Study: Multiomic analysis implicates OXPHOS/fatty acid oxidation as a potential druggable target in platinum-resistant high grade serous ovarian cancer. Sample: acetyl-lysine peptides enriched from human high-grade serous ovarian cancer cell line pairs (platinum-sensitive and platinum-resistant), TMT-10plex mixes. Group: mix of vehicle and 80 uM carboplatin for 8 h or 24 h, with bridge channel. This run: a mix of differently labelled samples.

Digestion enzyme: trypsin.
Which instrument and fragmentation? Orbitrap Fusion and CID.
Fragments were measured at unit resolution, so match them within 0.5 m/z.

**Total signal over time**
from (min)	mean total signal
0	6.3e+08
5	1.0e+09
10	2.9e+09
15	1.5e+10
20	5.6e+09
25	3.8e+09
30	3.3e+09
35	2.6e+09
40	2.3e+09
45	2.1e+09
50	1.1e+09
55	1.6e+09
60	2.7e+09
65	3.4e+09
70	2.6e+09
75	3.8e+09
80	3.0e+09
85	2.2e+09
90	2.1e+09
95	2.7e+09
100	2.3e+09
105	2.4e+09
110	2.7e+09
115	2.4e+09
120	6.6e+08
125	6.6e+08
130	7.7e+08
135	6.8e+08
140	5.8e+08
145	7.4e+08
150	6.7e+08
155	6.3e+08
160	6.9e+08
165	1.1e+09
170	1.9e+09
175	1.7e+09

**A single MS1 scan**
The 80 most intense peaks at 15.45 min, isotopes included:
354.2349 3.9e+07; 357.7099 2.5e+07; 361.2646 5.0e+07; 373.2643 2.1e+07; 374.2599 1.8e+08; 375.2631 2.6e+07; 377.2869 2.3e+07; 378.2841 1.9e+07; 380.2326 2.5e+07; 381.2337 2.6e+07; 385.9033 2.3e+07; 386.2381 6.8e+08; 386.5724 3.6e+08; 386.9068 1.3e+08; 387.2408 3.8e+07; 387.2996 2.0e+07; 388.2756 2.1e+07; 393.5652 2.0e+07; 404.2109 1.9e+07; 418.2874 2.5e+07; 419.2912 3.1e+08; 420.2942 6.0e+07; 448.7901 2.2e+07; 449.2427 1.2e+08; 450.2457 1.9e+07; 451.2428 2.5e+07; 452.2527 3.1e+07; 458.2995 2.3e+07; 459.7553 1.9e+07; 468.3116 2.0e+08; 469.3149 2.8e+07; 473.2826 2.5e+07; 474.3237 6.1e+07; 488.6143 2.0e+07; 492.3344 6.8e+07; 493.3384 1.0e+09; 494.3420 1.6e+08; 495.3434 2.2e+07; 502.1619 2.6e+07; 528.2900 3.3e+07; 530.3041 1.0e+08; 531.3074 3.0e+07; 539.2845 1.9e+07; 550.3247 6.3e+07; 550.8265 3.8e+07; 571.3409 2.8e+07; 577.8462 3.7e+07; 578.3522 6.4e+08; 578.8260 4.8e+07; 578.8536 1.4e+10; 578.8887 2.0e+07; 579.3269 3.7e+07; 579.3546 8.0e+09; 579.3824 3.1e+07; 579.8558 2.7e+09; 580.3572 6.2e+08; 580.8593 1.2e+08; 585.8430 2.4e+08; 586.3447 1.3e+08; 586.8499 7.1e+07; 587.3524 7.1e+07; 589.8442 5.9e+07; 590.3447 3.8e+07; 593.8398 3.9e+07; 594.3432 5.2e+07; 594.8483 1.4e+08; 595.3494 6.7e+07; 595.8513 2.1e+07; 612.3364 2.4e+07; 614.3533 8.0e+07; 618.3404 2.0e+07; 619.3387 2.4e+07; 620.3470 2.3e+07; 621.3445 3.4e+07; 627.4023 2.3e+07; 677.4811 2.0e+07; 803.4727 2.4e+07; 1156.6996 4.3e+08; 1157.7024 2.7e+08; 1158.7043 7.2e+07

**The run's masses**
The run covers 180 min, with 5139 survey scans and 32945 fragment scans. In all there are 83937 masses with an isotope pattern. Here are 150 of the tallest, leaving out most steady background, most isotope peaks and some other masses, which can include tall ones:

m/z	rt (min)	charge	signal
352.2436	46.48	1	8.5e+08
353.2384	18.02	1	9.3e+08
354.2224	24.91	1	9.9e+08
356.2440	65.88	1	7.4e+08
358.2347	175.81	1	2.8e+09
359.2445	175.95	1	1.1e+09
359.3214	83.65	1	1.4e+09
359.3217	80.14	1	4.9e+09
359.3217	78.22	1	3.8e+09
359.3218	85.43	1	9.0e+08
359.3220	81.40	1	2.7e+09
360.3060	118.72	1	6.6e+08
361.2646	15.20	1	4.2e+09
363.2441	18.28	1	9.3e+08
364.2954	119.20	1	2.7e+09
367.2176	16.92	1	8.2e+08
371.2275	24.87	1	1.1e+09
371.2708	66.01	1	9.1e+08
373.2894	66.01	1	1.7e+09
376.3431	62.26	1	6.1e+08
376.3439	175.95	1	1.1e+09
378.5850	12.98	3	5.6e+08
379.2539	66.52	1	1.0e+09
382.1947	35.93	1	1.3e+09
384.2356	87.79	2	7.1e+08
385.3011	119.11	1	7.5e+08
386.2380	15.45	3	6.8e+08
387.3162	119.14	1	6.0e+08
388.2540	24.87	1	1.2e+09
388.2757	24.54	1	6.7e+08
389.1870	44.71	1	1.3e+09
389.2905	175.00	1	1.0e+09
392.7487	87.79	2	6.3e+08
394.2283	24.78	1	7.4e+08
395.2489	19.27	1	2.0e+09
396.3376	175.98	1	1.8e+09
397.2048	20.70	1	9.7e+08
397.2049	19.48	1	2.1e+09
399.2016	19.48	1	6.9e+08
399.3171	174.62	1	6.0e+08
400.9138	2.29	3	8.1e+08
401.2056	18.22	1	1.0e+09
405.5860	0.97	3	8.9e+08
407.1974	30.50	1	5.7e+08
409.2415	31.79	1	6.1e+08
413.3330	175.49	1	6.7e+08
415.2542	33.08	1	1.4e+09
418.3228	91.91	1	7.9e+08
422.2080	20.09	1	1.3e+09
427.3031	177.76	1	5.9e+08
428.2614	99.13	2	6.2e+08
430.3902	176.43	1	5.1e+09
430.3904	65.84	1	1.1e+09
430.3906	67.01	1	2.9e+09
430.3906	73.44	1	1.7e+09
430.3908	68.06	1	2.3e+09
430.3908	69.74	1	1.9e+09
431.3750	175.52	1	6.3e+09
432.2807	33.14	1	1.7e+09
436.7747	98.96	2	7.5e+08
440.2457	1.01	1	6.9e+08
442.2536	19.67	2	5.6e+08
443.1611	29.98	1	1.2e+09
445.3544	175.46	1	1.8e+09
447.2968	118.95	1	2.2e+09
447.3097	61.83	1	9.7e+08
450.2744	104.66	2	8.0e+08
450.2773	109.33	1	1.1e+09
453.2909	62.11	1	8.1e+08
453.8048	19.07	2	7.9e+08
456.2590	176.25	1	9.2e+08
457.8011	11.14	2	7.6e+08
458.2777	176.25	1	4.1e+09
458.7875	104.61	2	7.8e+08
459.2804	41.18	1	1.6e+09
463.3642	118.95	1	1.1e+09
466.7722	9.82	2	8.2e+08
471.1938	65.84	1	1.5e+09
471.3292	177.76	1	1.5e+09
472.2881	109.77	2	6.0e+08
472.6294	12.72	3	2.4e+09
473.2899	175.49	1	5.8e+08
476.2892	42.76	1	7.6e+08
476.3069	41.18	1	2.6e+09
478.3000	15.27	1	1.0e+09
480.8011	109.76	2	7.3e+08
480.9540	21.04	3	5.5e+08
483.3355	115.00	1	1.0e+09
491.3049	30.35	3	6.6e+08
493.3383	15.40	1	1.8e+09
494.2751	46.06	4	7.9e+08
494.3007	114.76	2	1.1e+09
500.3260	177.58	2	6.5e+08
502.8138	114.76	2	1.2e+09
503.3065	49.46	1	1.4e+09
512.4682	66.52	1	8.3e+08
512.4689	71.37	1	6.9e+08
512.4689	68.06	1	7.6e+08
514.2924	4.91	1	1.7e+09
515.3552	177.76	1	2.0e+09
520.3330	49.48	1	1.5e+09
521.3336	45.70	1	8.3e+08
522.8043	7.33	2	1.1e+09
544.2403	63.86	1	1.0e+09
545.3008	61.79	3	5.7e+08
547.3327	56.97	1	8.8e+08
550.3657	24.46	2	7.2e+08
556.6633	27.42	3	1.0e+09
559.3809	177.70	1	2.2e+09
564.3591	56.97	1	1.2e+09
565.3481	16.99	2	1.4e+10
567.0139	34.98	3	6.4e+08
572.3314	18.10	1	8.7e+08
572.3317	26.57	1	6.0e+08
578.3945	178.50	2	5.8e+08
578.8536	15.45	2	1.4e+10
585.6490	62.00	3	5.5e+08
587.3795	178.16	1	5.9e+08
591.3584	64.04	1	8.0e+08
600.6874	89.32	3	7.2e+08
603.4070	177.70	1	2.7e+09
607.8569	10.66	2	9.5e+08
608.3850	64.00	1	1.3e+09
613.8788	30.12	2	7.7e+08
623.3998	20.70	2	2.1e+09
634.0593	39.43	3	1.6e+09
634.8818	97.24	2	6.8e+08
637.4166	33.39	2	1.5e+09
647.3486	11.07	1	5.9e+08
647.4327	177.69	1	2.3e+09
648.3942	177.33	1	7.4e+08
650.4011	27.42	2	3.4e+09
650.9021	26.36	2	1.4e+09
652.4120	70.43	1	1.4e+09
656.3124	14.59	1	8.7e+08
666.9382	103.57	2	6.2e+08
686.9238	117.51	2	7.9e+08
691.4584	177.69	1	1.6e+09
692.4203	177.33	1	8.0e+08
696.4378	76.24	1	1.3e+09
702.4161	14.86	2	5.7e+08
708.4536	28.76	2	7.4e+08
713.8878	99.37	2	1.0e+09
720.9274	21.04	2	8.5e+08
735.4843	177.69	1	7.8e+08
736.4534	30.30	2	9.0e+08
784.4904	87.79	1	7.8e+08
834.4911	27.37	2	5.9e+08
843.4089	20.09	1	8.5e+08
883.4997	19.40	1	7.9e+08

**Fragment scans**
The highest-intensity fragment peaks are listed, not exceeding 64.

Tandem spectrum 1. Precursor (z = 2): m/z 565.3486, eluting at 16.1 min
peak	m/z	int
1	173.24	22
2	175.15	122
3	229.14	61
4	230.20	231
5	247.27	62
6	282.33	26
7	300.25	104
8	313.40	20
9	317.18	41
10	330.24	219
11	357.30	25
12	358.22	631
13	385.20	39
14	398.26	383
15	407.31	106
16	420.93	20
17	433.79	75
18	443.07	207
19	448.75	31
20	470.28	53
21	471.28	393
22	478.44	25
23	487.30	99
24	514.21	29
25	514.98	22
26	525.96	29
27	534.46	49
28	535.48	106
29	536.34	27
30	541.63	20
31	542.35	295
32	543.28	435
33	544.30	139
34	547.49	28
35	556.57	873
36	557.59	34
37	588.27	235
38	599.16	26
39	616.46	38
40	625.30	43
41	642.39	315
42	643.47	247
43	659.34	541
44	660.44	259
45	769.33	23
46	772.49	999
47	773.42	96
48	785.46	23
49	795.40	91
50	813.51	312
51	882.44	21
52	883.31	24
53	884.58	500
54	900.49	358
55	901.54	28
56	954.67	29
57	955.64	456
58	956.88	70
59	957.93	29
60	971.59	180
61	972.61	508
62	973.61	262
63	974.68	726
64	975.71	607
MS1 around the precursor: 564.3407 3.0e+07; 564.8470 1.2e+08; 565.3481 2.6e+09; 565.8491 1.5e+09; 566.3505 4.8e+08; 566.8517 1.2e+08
What each peak is:
175.15 y1 +R
317.18 y3 +AA
487.30 y4 +K[+42.0106]
588.27 y5 +T
659.34 y6 +A
772.49 y7 +L
358.22 b1 +[+229.1629]-Q
471.28 b2 +L
542.35 b3 +A
813.51 b5 +TK[+42.0106]
407.31 b5²⁺
884.58 b6 +A
443.07 b6²⁺
955.64 b7 +A
229.14 y2-NH3
300.25 y3-NH3
470.28 y4-NH3
625.30 b4-H2O
795.40 b5-H2O
330.24 a1
556.57 parent-H2O²⁺
660.44 y6 13C
773.42 y7 13C
Proposed sequence: [+229.1629]-QLATK[+42.0106]AAR
Conf.: 99%
Alternative assignments: n/a

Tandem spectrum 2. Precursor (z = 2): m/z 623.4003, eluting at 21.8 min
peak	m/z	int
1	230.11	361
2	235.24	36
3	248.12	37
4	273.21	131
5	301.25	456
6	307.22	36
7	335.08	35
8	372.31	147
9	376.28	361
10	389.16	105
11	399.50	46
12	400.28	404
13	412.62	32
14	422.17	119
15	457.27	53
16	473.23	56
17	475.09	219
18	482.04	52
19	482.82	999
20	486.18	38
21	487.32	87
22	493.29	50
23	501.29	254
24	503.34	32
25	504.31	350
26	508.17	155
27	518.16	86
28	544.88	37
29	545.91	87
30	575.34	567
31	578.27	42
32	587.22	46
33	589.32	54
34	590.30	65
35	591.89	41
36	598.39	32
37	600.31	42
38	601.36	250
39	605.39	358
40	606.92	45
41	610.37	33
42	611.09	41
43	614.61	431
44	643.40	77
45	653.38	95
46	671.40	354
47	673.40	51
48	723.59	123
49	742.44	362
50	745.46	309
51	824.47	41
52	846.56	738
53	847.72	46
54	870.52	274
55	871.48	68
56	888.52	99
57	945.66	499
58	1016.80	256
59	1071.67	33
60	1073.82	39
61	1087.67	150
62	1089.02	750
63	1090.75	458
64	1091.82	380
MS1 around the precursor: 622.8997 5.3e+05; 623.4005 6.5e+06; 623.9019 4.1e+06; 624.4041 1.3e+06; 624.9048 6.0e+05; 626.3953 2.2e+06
What each peak is:
376.28 y1 +K[+229.1629]
504.31 y2 +Q
575.34 y3 +A
745.46 y4 +K[+42.0106]
846.56 y5 +T
945.66 y6 +V
301.25 b1 +[+229.1629]-A
400.28 b2 +V
501.29 b3 +T
671.40 b4 +K[+42.0106]
742.44 b5 +A
870.52 b6 +Q
487.32 y2-NH3
653.38 b4-H2O
273.21 a1
372.31 a2
643.40 a4
614.61 parent-H2O²⁺
847.72 y5 13C
871.48 b6 13C
Proposed sequence: [+229.1629]-AVTK[+42.0106]AQK[+229.1629]
Conf.: 99%
Alternative assignments: n/a

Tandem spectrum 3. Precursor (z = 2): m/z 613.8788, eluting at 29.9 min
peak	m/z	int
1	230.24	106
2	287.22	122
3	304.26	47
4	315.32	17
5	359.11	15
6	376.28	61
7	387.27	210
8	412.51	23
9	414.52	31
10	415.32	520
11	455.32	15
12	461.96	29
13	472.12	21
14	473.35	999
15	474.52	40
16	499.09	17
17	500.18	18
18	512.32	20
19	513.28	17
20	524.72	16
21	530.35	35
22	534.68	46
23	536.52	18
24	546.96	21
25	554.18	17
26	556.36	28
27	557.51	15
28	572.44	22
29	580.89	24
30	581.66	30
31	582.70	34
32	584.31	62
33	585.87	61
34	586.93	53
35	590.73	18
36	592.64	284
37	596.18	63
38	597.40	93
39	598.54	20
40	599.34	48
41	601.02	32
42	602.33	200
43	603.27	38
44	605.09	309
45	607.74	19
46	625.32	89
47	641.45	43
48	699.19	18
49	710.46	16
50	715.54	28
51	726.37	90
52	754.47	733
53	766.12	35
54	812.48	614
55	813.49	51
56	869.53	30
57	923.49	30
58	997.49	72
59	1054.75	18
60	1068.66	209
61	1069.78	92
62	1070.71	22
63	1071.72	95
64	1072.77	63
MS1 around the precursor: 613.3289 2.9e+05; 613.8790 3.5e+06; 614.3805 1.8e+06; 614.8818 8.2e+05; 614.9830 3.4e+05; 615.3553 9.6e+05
What each peak is:
376.28 y1 +K[+229.1629]
473.35 y2 +P
602.33 y3 +E
715.54 y4 +L
812.48 y5 +P
287.22 b1 +[+229.1629]-G
415.32 b2 +Q
512.32 b3 +P
625.32 b4 +L
754.47 b5 +E
584.31 y3-H2O
923.49 y6-NH3
387.27 a2
597.40 a4
726.37 a5
605.09 parent-H2O²⁺
474.52 y2 13C
603.27 y3 13C
813.49 y5 13C
Proposed sequence: [+229.1629]-GQPLEPK[+229.1629]
Conf.: 99%
Alternative assignments: n/a

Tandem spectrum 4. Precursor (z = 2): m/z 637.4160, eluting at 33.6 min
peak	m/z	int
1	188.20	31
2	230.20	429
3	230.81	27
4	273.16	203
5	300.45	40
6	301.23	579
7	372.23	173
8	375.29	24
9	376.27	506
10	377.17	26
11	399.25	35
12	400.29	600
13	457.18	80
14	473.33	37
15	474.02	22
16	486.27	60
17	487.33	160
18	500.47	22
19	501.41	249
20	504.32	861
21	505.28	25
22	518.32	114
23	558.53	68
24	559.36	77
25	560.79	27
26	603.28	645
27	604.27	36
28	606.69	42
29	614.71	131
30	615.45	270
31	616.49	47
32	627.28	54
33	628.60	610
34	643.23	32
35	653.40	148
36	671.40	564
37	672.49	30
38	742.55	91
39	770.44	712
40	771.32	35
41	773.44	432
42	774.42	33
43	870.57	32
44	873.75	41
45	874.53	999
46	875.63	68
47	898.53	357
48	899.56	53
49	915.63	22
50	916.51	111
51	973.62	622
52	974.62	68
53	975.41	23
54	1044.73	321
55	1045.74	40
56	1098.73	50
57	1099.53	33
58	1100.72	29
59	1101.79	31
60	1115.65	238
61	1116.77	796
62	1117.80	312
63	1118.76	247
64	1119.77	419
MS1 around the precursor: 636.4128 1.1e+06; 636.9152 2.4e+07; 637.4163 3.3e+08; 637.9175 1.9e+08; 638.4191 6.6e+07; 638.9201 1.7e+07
What each peak is:
376.27 y1 +K[+229.1629]
504.32 y2 +Q
603.28 y3 +V
874.53 y6 +SAI
973.62 y7 +V
301.23 b1 +[+229.1629]-A
400.29 b2 +V
487.33 b3 +S
671.40 b5 +AI
770.44 b6 +V
898.53 b7 +Q
486.27 y2-H2O
653.40 b5-H2O
273.16 a1
372.23 a2
742.55 a6
870.57 a7
628.60 parent-H2O²⁺
377.17 y1 13C
505.28 y2 13C
604.27 y3 13C
672.49 b5 13C
771.32 b6 13C
875.63 y6 13C
899.56 b7 13C
974.62 y7 13C
Proposed sequence: [+229.1629]-AVSAIVQK[+229.1629]
Conf.: 98%
Alternative assignments: n/a

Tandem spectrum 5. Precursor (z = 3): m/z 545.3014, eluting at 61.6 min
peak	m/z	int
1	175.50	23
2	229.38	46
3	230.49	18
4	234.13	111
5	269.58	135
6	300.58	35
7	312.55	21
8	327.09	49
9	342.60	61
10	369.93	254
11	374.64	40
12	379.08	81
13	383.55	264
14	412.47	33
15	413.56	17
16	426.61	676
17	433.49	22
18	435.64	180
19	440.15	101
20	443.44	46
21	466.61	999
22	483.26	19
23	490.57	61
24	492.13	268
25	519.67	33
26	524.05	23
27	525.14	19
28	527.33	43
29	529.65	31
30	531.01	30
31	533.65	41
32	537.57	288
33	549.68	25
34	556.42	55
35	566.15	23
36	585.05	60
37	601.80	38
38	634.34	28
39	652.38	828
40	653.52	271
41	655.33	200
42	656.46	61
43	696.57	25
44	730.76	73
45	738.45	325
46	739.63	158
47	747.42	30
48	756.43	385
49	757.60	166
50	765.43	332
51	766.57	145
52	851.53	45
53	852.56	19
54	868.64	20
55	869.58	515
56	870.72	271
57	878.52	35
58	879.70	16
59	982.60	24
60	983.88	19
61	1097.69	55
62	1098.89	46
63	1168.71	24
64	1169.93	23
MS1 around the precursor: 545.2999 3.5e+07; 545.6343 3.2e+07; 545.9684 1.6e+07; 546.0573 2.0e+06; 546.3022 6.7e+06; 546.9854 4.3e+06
What each peak is:
652.38 y6
765.43 y7 +I
383.55 y7²⁺
878.52 y8 +I
440.15 y8²⁺
490.57 y9²⁺ +T
556.42 b2 +[+229.1629]-YY
655.33 b3 +V
756.43 b4 +T
869.58 b5 +I
982.60 b6 +I
492.13 b6²⁺
1097.69 b7 +D
1168.71 b8 +A
585.05 b8²⁺
634.34 y6-H2O
747.42 y7-H2O
738.45 b4-H2O
851.53 b5-H2O
653.52 y6 13C
656.46 b3 13C
739.63 b4-H2O 13C
757.60 b4 13C
766.57 y7 13C
852.56 b5-H2O 13C
870.72 b5 13C
879.70 y8 13C
Proposed sequence: [+229.1629]-YYVTIIDAPGHR
Conf.: 99%
Alternative assignments: n/a

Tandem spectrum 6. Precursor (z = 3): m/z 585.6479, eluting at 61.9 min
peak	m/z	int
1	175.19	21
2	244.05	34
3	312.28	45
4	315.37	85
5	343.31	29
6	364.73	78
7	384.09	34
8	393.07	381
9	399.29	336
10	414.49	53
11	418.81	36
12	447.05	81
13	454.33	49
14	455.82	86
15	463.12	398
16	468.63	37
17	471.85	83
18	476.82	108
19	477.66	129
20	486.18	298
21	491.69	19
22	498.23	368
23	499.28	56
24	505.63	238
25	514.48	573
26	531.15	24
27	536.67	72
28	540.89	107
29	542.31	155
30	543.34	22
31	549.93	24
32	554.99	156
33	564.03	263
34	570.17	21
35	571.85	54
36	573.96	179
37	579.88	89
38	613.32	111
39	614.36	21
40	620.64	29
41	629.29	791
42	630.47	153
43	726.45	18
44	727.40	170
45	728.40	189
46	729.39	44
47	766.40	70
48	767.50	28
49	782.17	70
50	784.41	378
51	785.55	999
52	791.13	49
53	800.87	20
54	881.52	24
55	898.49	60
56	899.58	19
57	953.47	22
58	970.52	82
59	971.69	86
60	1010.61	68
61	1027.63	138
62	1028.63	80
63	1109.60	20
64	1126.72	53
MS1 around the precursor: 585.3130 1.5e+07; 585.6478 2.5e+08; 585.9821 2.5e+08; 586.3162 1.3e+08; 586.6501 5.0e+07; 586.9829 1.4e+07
What each peak is:
175.19 y1 +R
312.28 y2 +H
399.29 y3 +S
498.23 y4 +V
629.29 y5 +M
728.40 y6 +V
785.55 y7 +G
393.07 y7²⁺
486.18 y8²⁺ +W
571.85 y10²⁺ +NG
471.85 y13³⁺ +AQA
343.31 b1 +[+229.1629]-L
542.31 b3 +AQ
613.32 b4 +A
727.40 b5 +N
784.41 b6 +G
970.52 b7 +W
1027.63 b8 +G
1126.72 b9 +V
564.03 b9²⁺
791.13 b13²⁺
766.40 b6-H2O
476.82 b7-H2O²⁺
1109.60 b9-NH3
554.99 b9-H2O²⁺
315.37 y5²⁺ or a1
579.88 parent-H2O³⁺
499.28 y4 13C
543.34 b3 13C
614.36 b4 13C
630.47 y5 13C
729.39 y6 13C
1028.63 b8 13C
Proposed sequence: [+229.1629]-LAQANGWGVMVSHR
Conf.: 99%
Alternative assignments: n/a

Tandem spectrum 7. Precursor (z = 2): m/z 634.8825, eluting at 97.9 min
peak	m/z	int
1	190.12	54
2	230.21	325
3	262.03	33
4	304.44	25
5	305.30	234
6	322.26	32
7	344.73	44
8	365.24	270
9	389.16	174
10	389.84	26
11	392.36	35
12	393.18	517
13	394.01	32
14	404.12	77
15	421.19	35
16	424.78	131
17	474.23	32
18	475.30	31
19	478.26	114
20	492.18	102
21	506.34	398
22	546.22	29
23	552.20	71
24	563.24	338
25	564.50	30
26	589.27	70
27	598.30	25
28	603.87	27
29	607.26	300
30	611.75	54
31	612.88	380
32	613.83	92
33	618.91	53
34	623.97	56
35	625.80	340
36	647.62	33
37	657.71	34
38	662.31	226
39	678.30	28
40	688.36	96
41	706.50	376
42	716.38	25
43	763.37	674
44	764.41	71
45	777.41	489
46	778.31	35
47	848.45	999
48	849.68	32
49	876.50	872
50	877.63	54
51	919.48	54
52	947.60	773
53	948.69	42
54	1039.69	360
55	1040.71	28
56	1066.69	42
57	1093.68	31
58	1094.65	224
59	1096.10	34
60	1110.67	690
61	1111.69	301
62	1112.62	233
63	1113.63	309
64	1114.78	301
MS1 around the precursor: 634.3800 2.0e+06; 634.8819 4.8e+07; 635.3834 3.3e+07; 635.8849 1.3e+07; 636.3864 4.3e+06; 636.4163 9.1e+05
What each peak is:
322.26 y2 +FR
421.19 y3 +V
492.18 y4 +A
563.24 y5 +A
662.31 y6 +V
763.37 y7 +T
876.50 y8 +L
393.18 b1 +[+229.1629]-Y
506.34 b2 +L
607.26 b3 +T
706.50 b4 +V
777.41 b5 +A
848.45 b6 +A
947.60 b7 +V
1094.65 b8 +F
404.12 y3-NH3
474.23 y4-H2O
546.22 y5-NH3
589.27 b3-H2O
688.36 b4-H2O
365.24 a1
478.26 a2
919.48 a7
1066.69 a8
625.80 parent-H2O²⁺
394.01 b1 13C
764.41 y7 13C
778.31 b5 13C
877.63 y8 13C
948.69 b7 13C
Proposed sequence: [+229.1629]-YLTVAAVFR
Conf.: 99%
Alternative assignments: n/a

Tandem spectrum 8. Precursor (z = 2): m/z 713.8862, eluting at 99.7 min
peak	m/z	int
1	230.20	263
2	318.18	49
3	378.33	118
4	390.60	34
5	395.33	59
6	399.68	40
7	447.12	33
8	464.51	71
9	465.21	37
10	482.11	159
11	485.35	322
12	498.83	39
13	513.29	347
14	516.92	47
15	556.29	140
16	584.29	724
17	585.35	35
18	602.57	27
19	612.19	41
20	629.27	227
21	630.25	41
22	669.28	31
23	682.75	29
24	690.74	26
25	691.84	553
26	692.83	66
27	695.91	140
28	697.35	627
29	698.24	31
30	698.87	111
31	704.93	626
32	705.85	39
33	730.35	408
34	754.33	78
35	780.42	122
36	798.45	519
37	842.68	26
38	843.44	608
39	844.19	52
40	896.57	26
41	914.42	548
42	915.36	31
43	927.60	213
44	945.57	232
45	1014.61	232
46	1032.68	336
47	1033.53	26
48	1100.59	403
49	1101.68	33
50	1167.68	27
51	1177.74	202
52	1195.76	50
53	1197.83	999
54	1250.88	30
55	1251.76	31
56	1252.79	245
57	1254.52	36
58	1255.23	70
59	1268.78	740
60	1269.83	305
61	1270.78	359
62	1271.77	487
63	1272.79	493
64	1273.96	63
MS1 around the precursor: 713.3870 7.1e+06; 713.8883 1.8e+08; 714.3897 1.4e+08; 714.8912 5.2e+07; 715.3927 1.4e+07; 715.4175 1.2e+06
What each peak is:
395.33 y3 +YGR
482.11 y4 +S
629.27 y5 +F
730.35 y6 +T
843.44 y7 +L
914.42 y8 +A
1100.59 y9 +W
513.29 b2 +[+229.1629]-PW
584.29 b3 +A
697.35 b4 +L
798.45 b5 +T
945.57 b6 +F
1032.68 b7 +S
1195.76 b8 +Y
1252.79 b9 +G
465.21 y4-NH3
612.19 y5-NH3
896.57 y8-H2O
780.42 b5-H2O
927.60 b6-H2O
1014.61 b7-H2O
1177.74 b8-H2O
485.35 a2
556.29 a3
1167.68 a8
704.93 parent-H2O²⁺
585.35 b3 13C
630.25 y5 13C
698.24 b4 13C
915.36 y8 13C
1033.53 b7 13C
1101.68 y9 13C
Proposed sequence: [+229.1629]-PWALTFSYGR
Conf.: 99%
Alternative assignments: n/a

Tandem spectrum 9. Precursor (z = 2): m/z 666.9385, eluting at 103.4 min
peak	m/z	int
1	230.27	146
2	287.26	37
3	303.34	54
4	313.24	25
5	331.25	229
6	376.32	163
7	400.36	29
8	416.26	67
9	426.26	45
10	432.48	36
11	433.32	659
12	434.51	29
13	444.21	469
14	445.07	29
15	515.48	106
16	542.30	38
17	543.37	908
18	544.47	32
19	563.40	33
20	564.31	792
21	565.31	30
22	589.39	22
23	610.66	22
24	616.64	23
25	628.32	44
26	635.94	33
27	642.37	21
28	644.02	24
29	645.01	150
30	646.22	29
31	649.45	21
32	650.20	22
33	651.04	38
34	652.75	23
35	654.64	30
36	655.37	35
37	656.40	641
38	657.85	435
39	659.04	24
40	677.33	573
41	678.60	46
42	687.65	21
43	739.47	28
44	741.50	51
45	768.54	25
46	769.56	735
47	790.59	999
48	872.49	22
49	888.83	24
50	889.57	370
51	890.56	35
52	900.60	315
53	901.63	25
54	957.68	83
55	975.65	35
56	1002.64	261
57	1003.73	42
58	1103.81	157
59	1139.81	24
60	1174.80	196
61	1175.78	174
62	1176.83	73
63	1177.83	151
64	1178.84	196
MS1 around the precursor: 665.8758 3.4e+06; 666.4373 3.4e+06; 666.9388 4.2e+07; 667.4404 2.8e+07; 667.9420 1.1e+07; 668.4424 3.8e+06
What each peak is:
376.32 y1 +K[+229.1629]
433.32 y2 +G
564.31 y3 +M
677.33 y4 +L
790.59 y5 +L
889.57 y6 +V
1002.64 y7 +L
331.25 b1 +[+229.1629]-T
444.21 b2 +L
543.37 b3 +V
656.40 b4 +L
769.56 b5 +L
900.60 b6 +M
957.68 b7 +G
426.26 b2-H2O
303.34 a1
515.48 a3
657.85 parent-H2O²⁺
434.51 y2 13C
445.07 b2 13C
544.47 b3 13C
565.31 y3 13C
890.56 y6 13C
901.63 b6 13C
1003.73 y7 13C
Proposed sequence: [+229.1629]-TLVLLMGK[+229.1629]
Conf.: 99%
Alternative assignments: n/a

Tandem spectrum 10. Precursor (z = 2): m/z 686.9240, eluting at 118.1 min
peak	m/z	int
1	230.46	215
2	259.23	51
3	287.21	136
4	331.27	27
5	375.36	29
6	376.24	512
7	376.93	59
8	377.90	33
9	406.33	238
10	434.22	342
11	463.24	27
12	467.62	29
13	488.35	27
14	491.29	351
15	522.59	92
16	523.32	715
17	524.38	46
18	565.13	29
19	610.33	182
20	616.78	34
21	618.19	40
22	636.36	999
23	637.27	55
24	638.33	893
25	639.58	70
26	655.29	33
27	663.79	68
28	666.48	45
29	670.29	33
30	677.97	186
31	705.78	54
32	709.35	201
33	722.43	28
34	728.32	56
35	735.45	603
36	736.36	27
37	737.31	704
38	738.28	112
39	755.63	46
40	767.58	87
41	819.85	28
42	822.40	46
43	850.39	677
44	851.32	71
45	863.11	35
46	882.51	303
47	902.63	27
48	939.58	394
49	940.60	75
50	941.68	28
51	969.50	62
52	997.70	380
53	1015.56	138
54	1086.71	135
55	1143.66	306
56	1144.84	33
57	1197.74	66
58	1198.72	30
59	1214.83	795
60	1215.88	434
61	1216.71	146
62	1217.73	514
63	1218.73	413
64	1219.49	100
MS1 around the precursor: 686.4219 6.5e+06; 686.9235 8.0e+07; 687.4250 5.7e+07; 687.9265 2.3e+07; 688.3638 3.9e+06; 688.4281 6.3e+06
What each peak is:
376.24 y1 +K[+229.1629]
523.32 y2 +F
636.36 y3 +L
735.45 y4 +V
882.51 y5 +F
939.58 y6 +G
1086.71 y7 +F
287.21 b1 +[+229.1629]-G
434.22 b2 +F
491.29 b3 +G
638.33 b4 +F
737.31 b5 +V
850.39 b6 +L
259.23 a1
406.33 a2
463.24 a3
610.33 a4
709.35 a5
969.50 a7
677.97 parent-H2O²⁺
524.38 y2 13C
637.27 y3 13C
736.36 y4 13C
738.28 b5 13C
851.32 b6 13C
940.60 y6 13C
Proposed sequence: [+229.1629]-GFGFVLFK[+229.1629]
Conf.: 99%
Alternative assignments: n/a

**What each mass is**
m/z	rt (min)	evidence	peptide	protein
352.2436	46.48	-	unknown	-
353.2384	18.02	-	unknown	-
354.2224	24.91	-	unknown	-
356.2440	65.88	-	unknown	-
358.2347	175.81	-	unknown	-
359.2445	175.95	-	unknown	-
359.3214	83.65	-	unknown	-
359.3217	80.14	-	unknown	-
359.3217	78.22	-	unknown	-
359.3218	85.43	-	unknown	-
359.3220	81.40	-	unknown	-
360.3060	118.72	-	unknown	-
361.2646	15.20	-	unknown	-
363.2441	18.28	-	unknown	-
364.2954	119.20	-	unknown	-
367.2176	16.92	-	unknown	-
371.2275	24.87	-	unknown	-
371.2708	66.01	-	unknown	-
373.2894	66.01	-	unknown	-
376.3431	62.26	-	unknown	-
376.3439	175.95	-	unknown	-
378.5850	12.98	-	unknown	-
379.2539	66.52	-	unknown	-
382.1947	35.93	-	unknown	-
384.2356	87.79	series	probably an ethoxylated polymer, in a series with steps of C2H4O	-
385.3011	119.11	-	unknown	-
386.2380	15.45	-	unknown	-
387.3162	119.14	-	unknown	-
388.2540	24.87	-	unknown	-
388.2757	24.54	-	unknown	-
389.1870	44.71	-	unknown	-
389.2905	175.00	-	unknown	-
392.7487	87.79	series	probably an ethoxylated polymer, in a series with steps of C2H4O	-
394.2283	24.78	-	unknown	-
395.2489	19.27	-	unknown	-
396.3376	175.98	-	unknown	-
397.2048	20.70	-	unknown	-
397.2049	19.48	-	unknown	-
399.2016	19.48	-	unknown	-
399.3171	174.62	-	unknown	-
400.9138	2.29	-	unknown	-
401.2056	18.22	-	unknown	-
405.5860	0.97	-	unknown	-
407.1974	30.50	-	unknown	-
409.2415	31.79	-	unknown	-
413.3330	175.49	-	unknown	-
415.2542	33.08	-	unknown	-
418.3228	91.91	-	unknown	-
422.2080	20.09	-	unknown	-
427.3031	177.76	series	probably an ethoxylated polymer, in a series with steps of C2H4O	-
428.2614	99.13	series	probably an ethoxylated polymer, in a series with steps of C2H4O	-
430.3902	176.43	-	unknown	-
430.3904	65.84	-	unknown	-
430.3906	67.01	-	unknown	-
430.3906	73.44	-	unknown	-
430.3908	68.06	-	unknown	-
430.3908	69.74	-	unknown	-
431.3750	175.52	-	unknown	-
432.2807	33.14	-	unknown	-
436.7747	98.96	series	probably an ethoxylated polymer, in a series with steps of C2H4O	-
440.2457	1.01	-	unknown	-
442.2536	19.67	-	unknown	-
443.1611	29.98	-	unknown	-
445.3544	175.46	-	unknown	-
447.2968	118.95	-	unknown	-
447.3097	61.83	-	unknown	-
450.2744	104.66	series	probably an ethoxylated polymer, in a series with steps of C2H4O	-
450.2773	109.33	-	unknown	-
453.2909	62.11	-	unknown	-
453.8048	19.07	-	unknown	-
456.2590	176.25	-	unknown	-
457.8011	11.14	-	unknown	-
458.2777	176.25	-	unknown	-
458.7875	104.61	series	probably an ethoxylated polymer, in a series with steps of C2H4O	-
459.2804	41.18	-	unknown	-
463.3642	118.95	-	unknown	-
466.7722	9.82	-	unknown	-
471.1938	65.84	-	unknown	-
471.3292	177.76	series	probably an ethoxylated polymer, in a series with steps of C2H4O	-
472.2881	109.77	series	probably an ethoxylated polymer, in a series with steps of C2H4O	-
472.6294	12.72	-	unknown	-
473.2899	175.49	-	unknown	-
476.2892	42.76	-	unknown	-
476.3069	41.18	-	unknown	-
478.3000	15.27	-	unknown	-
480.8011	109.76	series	probably an ethoxylated polymer, in a series with steps of C2H4O	-
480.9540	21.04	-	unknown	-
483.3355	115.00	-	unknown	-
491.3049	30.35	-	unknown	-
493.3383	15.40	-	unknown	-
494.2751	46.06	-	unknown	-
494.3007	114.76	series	probably an ethoxylated polymer, in a series with steps of C2H4O	-
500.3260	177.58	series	probably an ethoxylated polymer, in a series with steps of C2H4O	-
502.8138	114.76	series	probably an ethoxylated polymer, in a series with steps of C2H4O	-
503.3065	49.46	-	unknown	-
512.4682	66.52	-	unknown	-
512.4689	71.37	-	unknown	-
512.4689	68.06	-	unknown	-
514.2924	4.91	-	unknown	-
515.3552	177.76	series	probably an ethoxylated polymer, in a series with steps of C2H4O	-
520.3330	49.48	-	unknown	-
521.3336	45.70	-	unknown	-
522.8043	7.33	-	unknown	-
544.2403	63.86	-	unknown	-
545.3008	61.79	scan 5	[+229.1629]-YYVTIIDAPGHR	EEF1A1 (or a close relative)
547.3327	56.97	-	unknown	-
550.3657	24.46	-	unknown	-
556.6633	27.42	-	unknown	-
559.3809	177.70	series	probably an ethoxylated polymer, in a series with steps of C2H4O	-
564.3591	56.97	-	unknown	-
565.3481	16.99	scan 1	[+229.1629]-QLATK[+42.0106]AAR	H3-3A (or a close relative)
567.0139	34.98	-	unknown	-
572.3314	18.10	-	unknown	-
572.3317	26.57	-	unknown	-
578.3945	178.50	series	probably an ethoxylated polymer, in a series with steps of C2H4O	-
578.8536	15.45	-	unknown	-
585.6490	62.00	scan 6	[+229.1629]-LAQANGWGVMVSHR	ENO1
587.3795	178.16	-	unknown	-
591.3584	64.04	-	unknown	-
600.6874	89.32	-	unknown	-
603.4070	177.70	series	probably an ethoxylated polymer, in a series with steps of C2H4O	-
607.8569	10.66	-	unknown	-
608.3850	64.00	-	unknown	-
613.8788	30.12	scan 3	[+229.1629]-GQPLEPK[+229.1629]	-
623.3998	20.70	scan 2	[+229.1629]-AVTK[+42.0106]AQK[+229.1629]	H2BC11 (or a close relative)
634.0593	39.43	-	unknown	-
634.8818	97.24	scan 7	[+229.1629]-YLTVAAVFR	TUBB4B (or a close relative)
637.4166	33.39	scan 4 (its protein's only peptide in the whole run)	[+229.1629]-AVSAIVQK[+229.1629]	NOVA2 (rests on one peptide)
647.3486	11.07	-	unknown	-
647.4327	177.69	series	probably an ethoxylated polymer, in a series with steps of C2H4O	-
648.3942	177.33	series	probably an ethoxylated polymer, in a series with steps of C2H4O	-
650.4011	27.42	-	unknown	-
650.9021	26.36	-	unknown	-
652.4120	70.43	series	probably an ethoxylated polymer, in a series with steps of C2H4O	-
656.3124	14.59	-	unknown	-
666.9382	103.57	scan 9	[+229.1629]-TLVLLMGK[+229.1629]	PFN1
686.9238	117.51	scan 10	[+229.1629]-GFGFVLFK[+229.1629]	HNRNPD (or a close relative)
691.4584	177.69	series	probably an ethoxylated polymer, in a series with steps of C2H4O	-
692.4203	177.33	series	probably an ethoxylated polymer, in a series with steps of C2H4O	-
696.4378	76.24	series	probably an ethoxylated polymer, in a series with steps of C2H4O	-
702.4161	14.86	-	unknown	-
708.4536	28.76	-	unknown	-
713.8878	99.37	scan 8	[+229.1629]-PWALTFSYGR	ALDOA (or a close relative)
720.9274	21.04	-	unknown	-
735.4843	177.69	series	probably an ethoxylated polymer, in a series with steps of C2H4O	-
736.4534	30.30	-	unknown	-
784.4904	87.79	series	probably an ethoxylated polymer, in a series with steps of C2H4O	-
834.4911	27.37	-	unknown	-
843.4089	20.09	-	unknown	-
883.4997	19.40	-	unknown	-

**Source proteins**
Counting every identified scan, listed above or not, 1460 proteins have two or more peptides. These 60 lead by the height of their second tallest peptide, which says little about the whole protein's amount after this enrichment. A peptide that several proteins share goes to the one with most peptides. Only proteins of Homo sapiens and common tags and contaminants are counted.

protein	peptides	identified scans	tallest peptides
Histone H2B type 1-J (H2BC11, P06899) (or a close relative)	15	38	2.1e+09 3.6e+08 1.1e+08
Actin, cytoplasmic 2 (ACTG1, P63261)	27	93	2.4e+08 2.1e+08 6.8e+07
Elongation factor 1-alpha 1 (EEF1A1, P68104) (or a close relative)	31	86	5.7e+08 2.1e+08 1.4e+08
Nucleophosmin (NPM1, P06748)	15	28	2.2e+08 2.1e+08 6.0e+07
Tubulin beta-4B chain (TUBB4B, P68371)	29	79	6.8e+08 1.6e+08 7.3e+07
Peptidyl-prolyl cis-trans isomerase A (PPIA, P62937)	17	32	1.8e+08 1.4e+08 2.8e+07
High mobility group protein B1 (HMGB1, P09429)	10	18	2.1e+08 1.4e+08 1.7e+07
Endoplasmin (HSP90B1, P14625)	26	37	1.3e+08 1.3e+08 7.7e+07
L-lactate dehydrogenase A chain (LDHA, P00338)	19	28	1.4e+08 1.2e+08 1.8e+07
Heterogeneous nuclear ribonucleoprotein D0 (HNRNPD, Q14103)	11	21	7.9e+08 1.1e+08 3.8e+07
Nucleolin (NCL, P19338)	34	72	1.9e+08 1.0e+08 8.5e+07
Annexin A2 (ANXA2, P07355)	27	42	1.6e+08 1.0e+08 6.7e+07
Small nuclear ribonucleoprotein-associated proteins B and B' (SNRPB, P14678) (or a close relative)	4	6	1.2e+08 1.0e+08 1.1e+07
Glutathione S-transferase P (GSTP1, P09211)	14	27	1.5e+08 9.6e+07 8.6e+07
Heterogeneous nuclear ribonucleoprotein A/B (HNRNPAB, Q99729)	7	22	2.8e+08 9.2e+07 3.0e+07
Glyceraldehyde-3-phosphate dehydrogenase (GAPDH, P04406)	32	100	1.1e+08 8.6e+07 7.5e+07
Prothymosin alpha (PTMA, P06454)	7	30	1.1e+08 8.4e+07 5.2e+07
Heat shock protein HSP 90-beta (HSP90AB1, P08238)	25	43	9.7e+07 8.2e+07 2.9e+07
Heterogeneous nuclear ribonucleoprotein U (HNRNPU, Q00839)	27	43	8.6e+07 8.0e+07 2.8e+07
Heat shock cognate 71 kDa protein (HSPA8, P11142)	33	58	1.0e+08 7.9e+07 5.2e+07
Histone H3.3 (H3-3A, P84243)	9	20	1.4e+10 7.8e+07 1.6e+07
Profilin-1 (PFN1, P07737)	11	25	6.2e+08 7.4e+07 2.3e+07
Annexin A5 (ANXA5, P08758)	13	20	1.2e+08 7.2e+07 5.7e+07
Small ribosomal subunit protein eS7 (RPS7, P62081)	8	12	1.3e+08 7.0e+07 3.0e+06
Tubulin alpha-1B chain (TUBA1B, P68363) (or a close relative)	33	64	2.9e+08 6.7e+07 5.9e+07
14-3-3 protein zeta/delta (YWHAZ, P63104)	18	33	4.2e+08 6.4e+07 2.0e+07
Malate dehydrogenase, mitochondrial (MDH2, P40926)	24	36	8.5e+07 6.2e+07 1.8e+07
Elongation factor 1-gamma (EEF1G, P26641)	14	23	1.1e+08 6.1e+07 4.6e+07
Heat shock protein HSP 90-alpha (HSP90AA1, P07900)	44	76	2.8e+08 6.0e+07 5.2e+07
Histone H4 (H4C1, P62805)	9	19	4.4e+08 5.8e+07 4.0e+07
Histone H2A type 1-B/E (H2AC4, P04908) (or a close relative)	4	9	3.2e+08 5.8e+07 4.5e+06
Pyruvate kinase PKM (PKM, P14618)	38	73	3.8e+08 5.7e+07 5.5e+07
Keratin, type II cytoskeletal 8 (KRT8, P05787)	45	91	7.2e+07 5.6e+07 5.1e+07
Cofilin-1 (CFL1, P23528)	20	45	2.1e+08 5.6e+07 5.1e+07
60 kDa heat shock protein, mitochondrial (HSPD1, P10809)	48	75	6.3e+07 5.4e+07 3.5e+07
Nucleoside diphosphate kinase B (NME2, P22392)	14	27	1.1e+08 5.4e+07 3.0e+07
Ubiquitin-ribosomal protein eS31 fusion protein (RPS27A, P62979)	11	17	7.7e+07 5.1e+07 2.5e+07
Clathrin heavy chain 1 (CLTC, Q00610)	40	64	7.4e+07 5.0e+07 3.9e+07
Keratin, type I cytoskeletal 18 (KRT18, P05783)	30	52	7.4e+07 5.0e+07 4.3e+07
Peptidyl-prolyl cis-trans isomerase B (PPIB, P23284)	8	20	5.9e+07 4.9e+07 2.1e+07
Exportin-2 (CSE1L, P55060)	15	24	6.1e+07 4.8e+07 7.3e+06
Fatty acid synthase (FASN, P49327)	48	67	1.0e+08 4.6e+07 4.5e+07
Heterogeneous nuclear ribonucleoproteins A2/B1 (HNRNPA2B1, P22626)	20	50	5.4e+07 4.5e+07 2.2e+07
Large ribosomal subunit protein eL19 (RPL19, P84098)	5	11	7.4e+07 4.5e+07 7.3e+06
Alpha-enolase (ENO1, P06733)	34	139	5.5e+08 4.4e+07 4.1e+07
Large ribosomal subunit protein eL20 (RPL18A, Q02543)	8	17	6.3e+07 4.4e+07 2.6e+07
Small ribosomal subunit protein eS10 (RPS10, P46783)	5	13	1.4e+08 4.3e+07 2.7e+07
ADP/ATP translocase 2 (SLC25A5, P05141)	18	48	4.8e+07 4.2e+07 3.5e+07
Eukaryotic translation initiation factor 5A-1 (EIF5A, P63241)	6	16	1.3e+08 4.2e+07 7.3e+06
Calreticulin (CALR, P27797)	16	46	6.9e+07 4.1e+07 3.6e+07
Cytochrome c (CYCS, P99999)	7	12	5.0e+07 4.1e+07 2.1e+07
Polypyrimidine tract-binding protein 1 (PTBP1, P26599)	10	13	8.1e+07 4.0e+07 7.2e+06
High mobility group protein B3 (HMGB3, O15347)	7	10	8.5e+07 3.9e+07 7.5e+06
Protein-glutamine gamma-glutamyltransferase 2 (TGM2, P21980)	16	19	6.0e+07 3.8e+07 1.5e+07
Heterogeneous nuclear ribonucleoprotein A0 (HNRNPA0, Q13151)	6	11	4.9e+07 3.8e+07 7.0e+06
Alpha-actinin-4 (ACTN4, O43707)	31	45	2.3e+08 3.7e+07 1.6e+07
Heterogeneous nuclear ribonucleoprotein Q (SYNCRIP, O60506)	14	18	5.5e+07 3.7e+07 2.4e+07
Transaldolase (TALDO1, P37837)	8	11	1.3e+08 3.7e+07 6.9e+06
Myosin-9 (MYH9, P35579)	35	48	5.1e+07 3.5e+07 2.5e+07
Fructose-bisphosphate aldolase A (ALDOA, P04075)	27	42	1.0e+09 3.5e+07 3.3e+07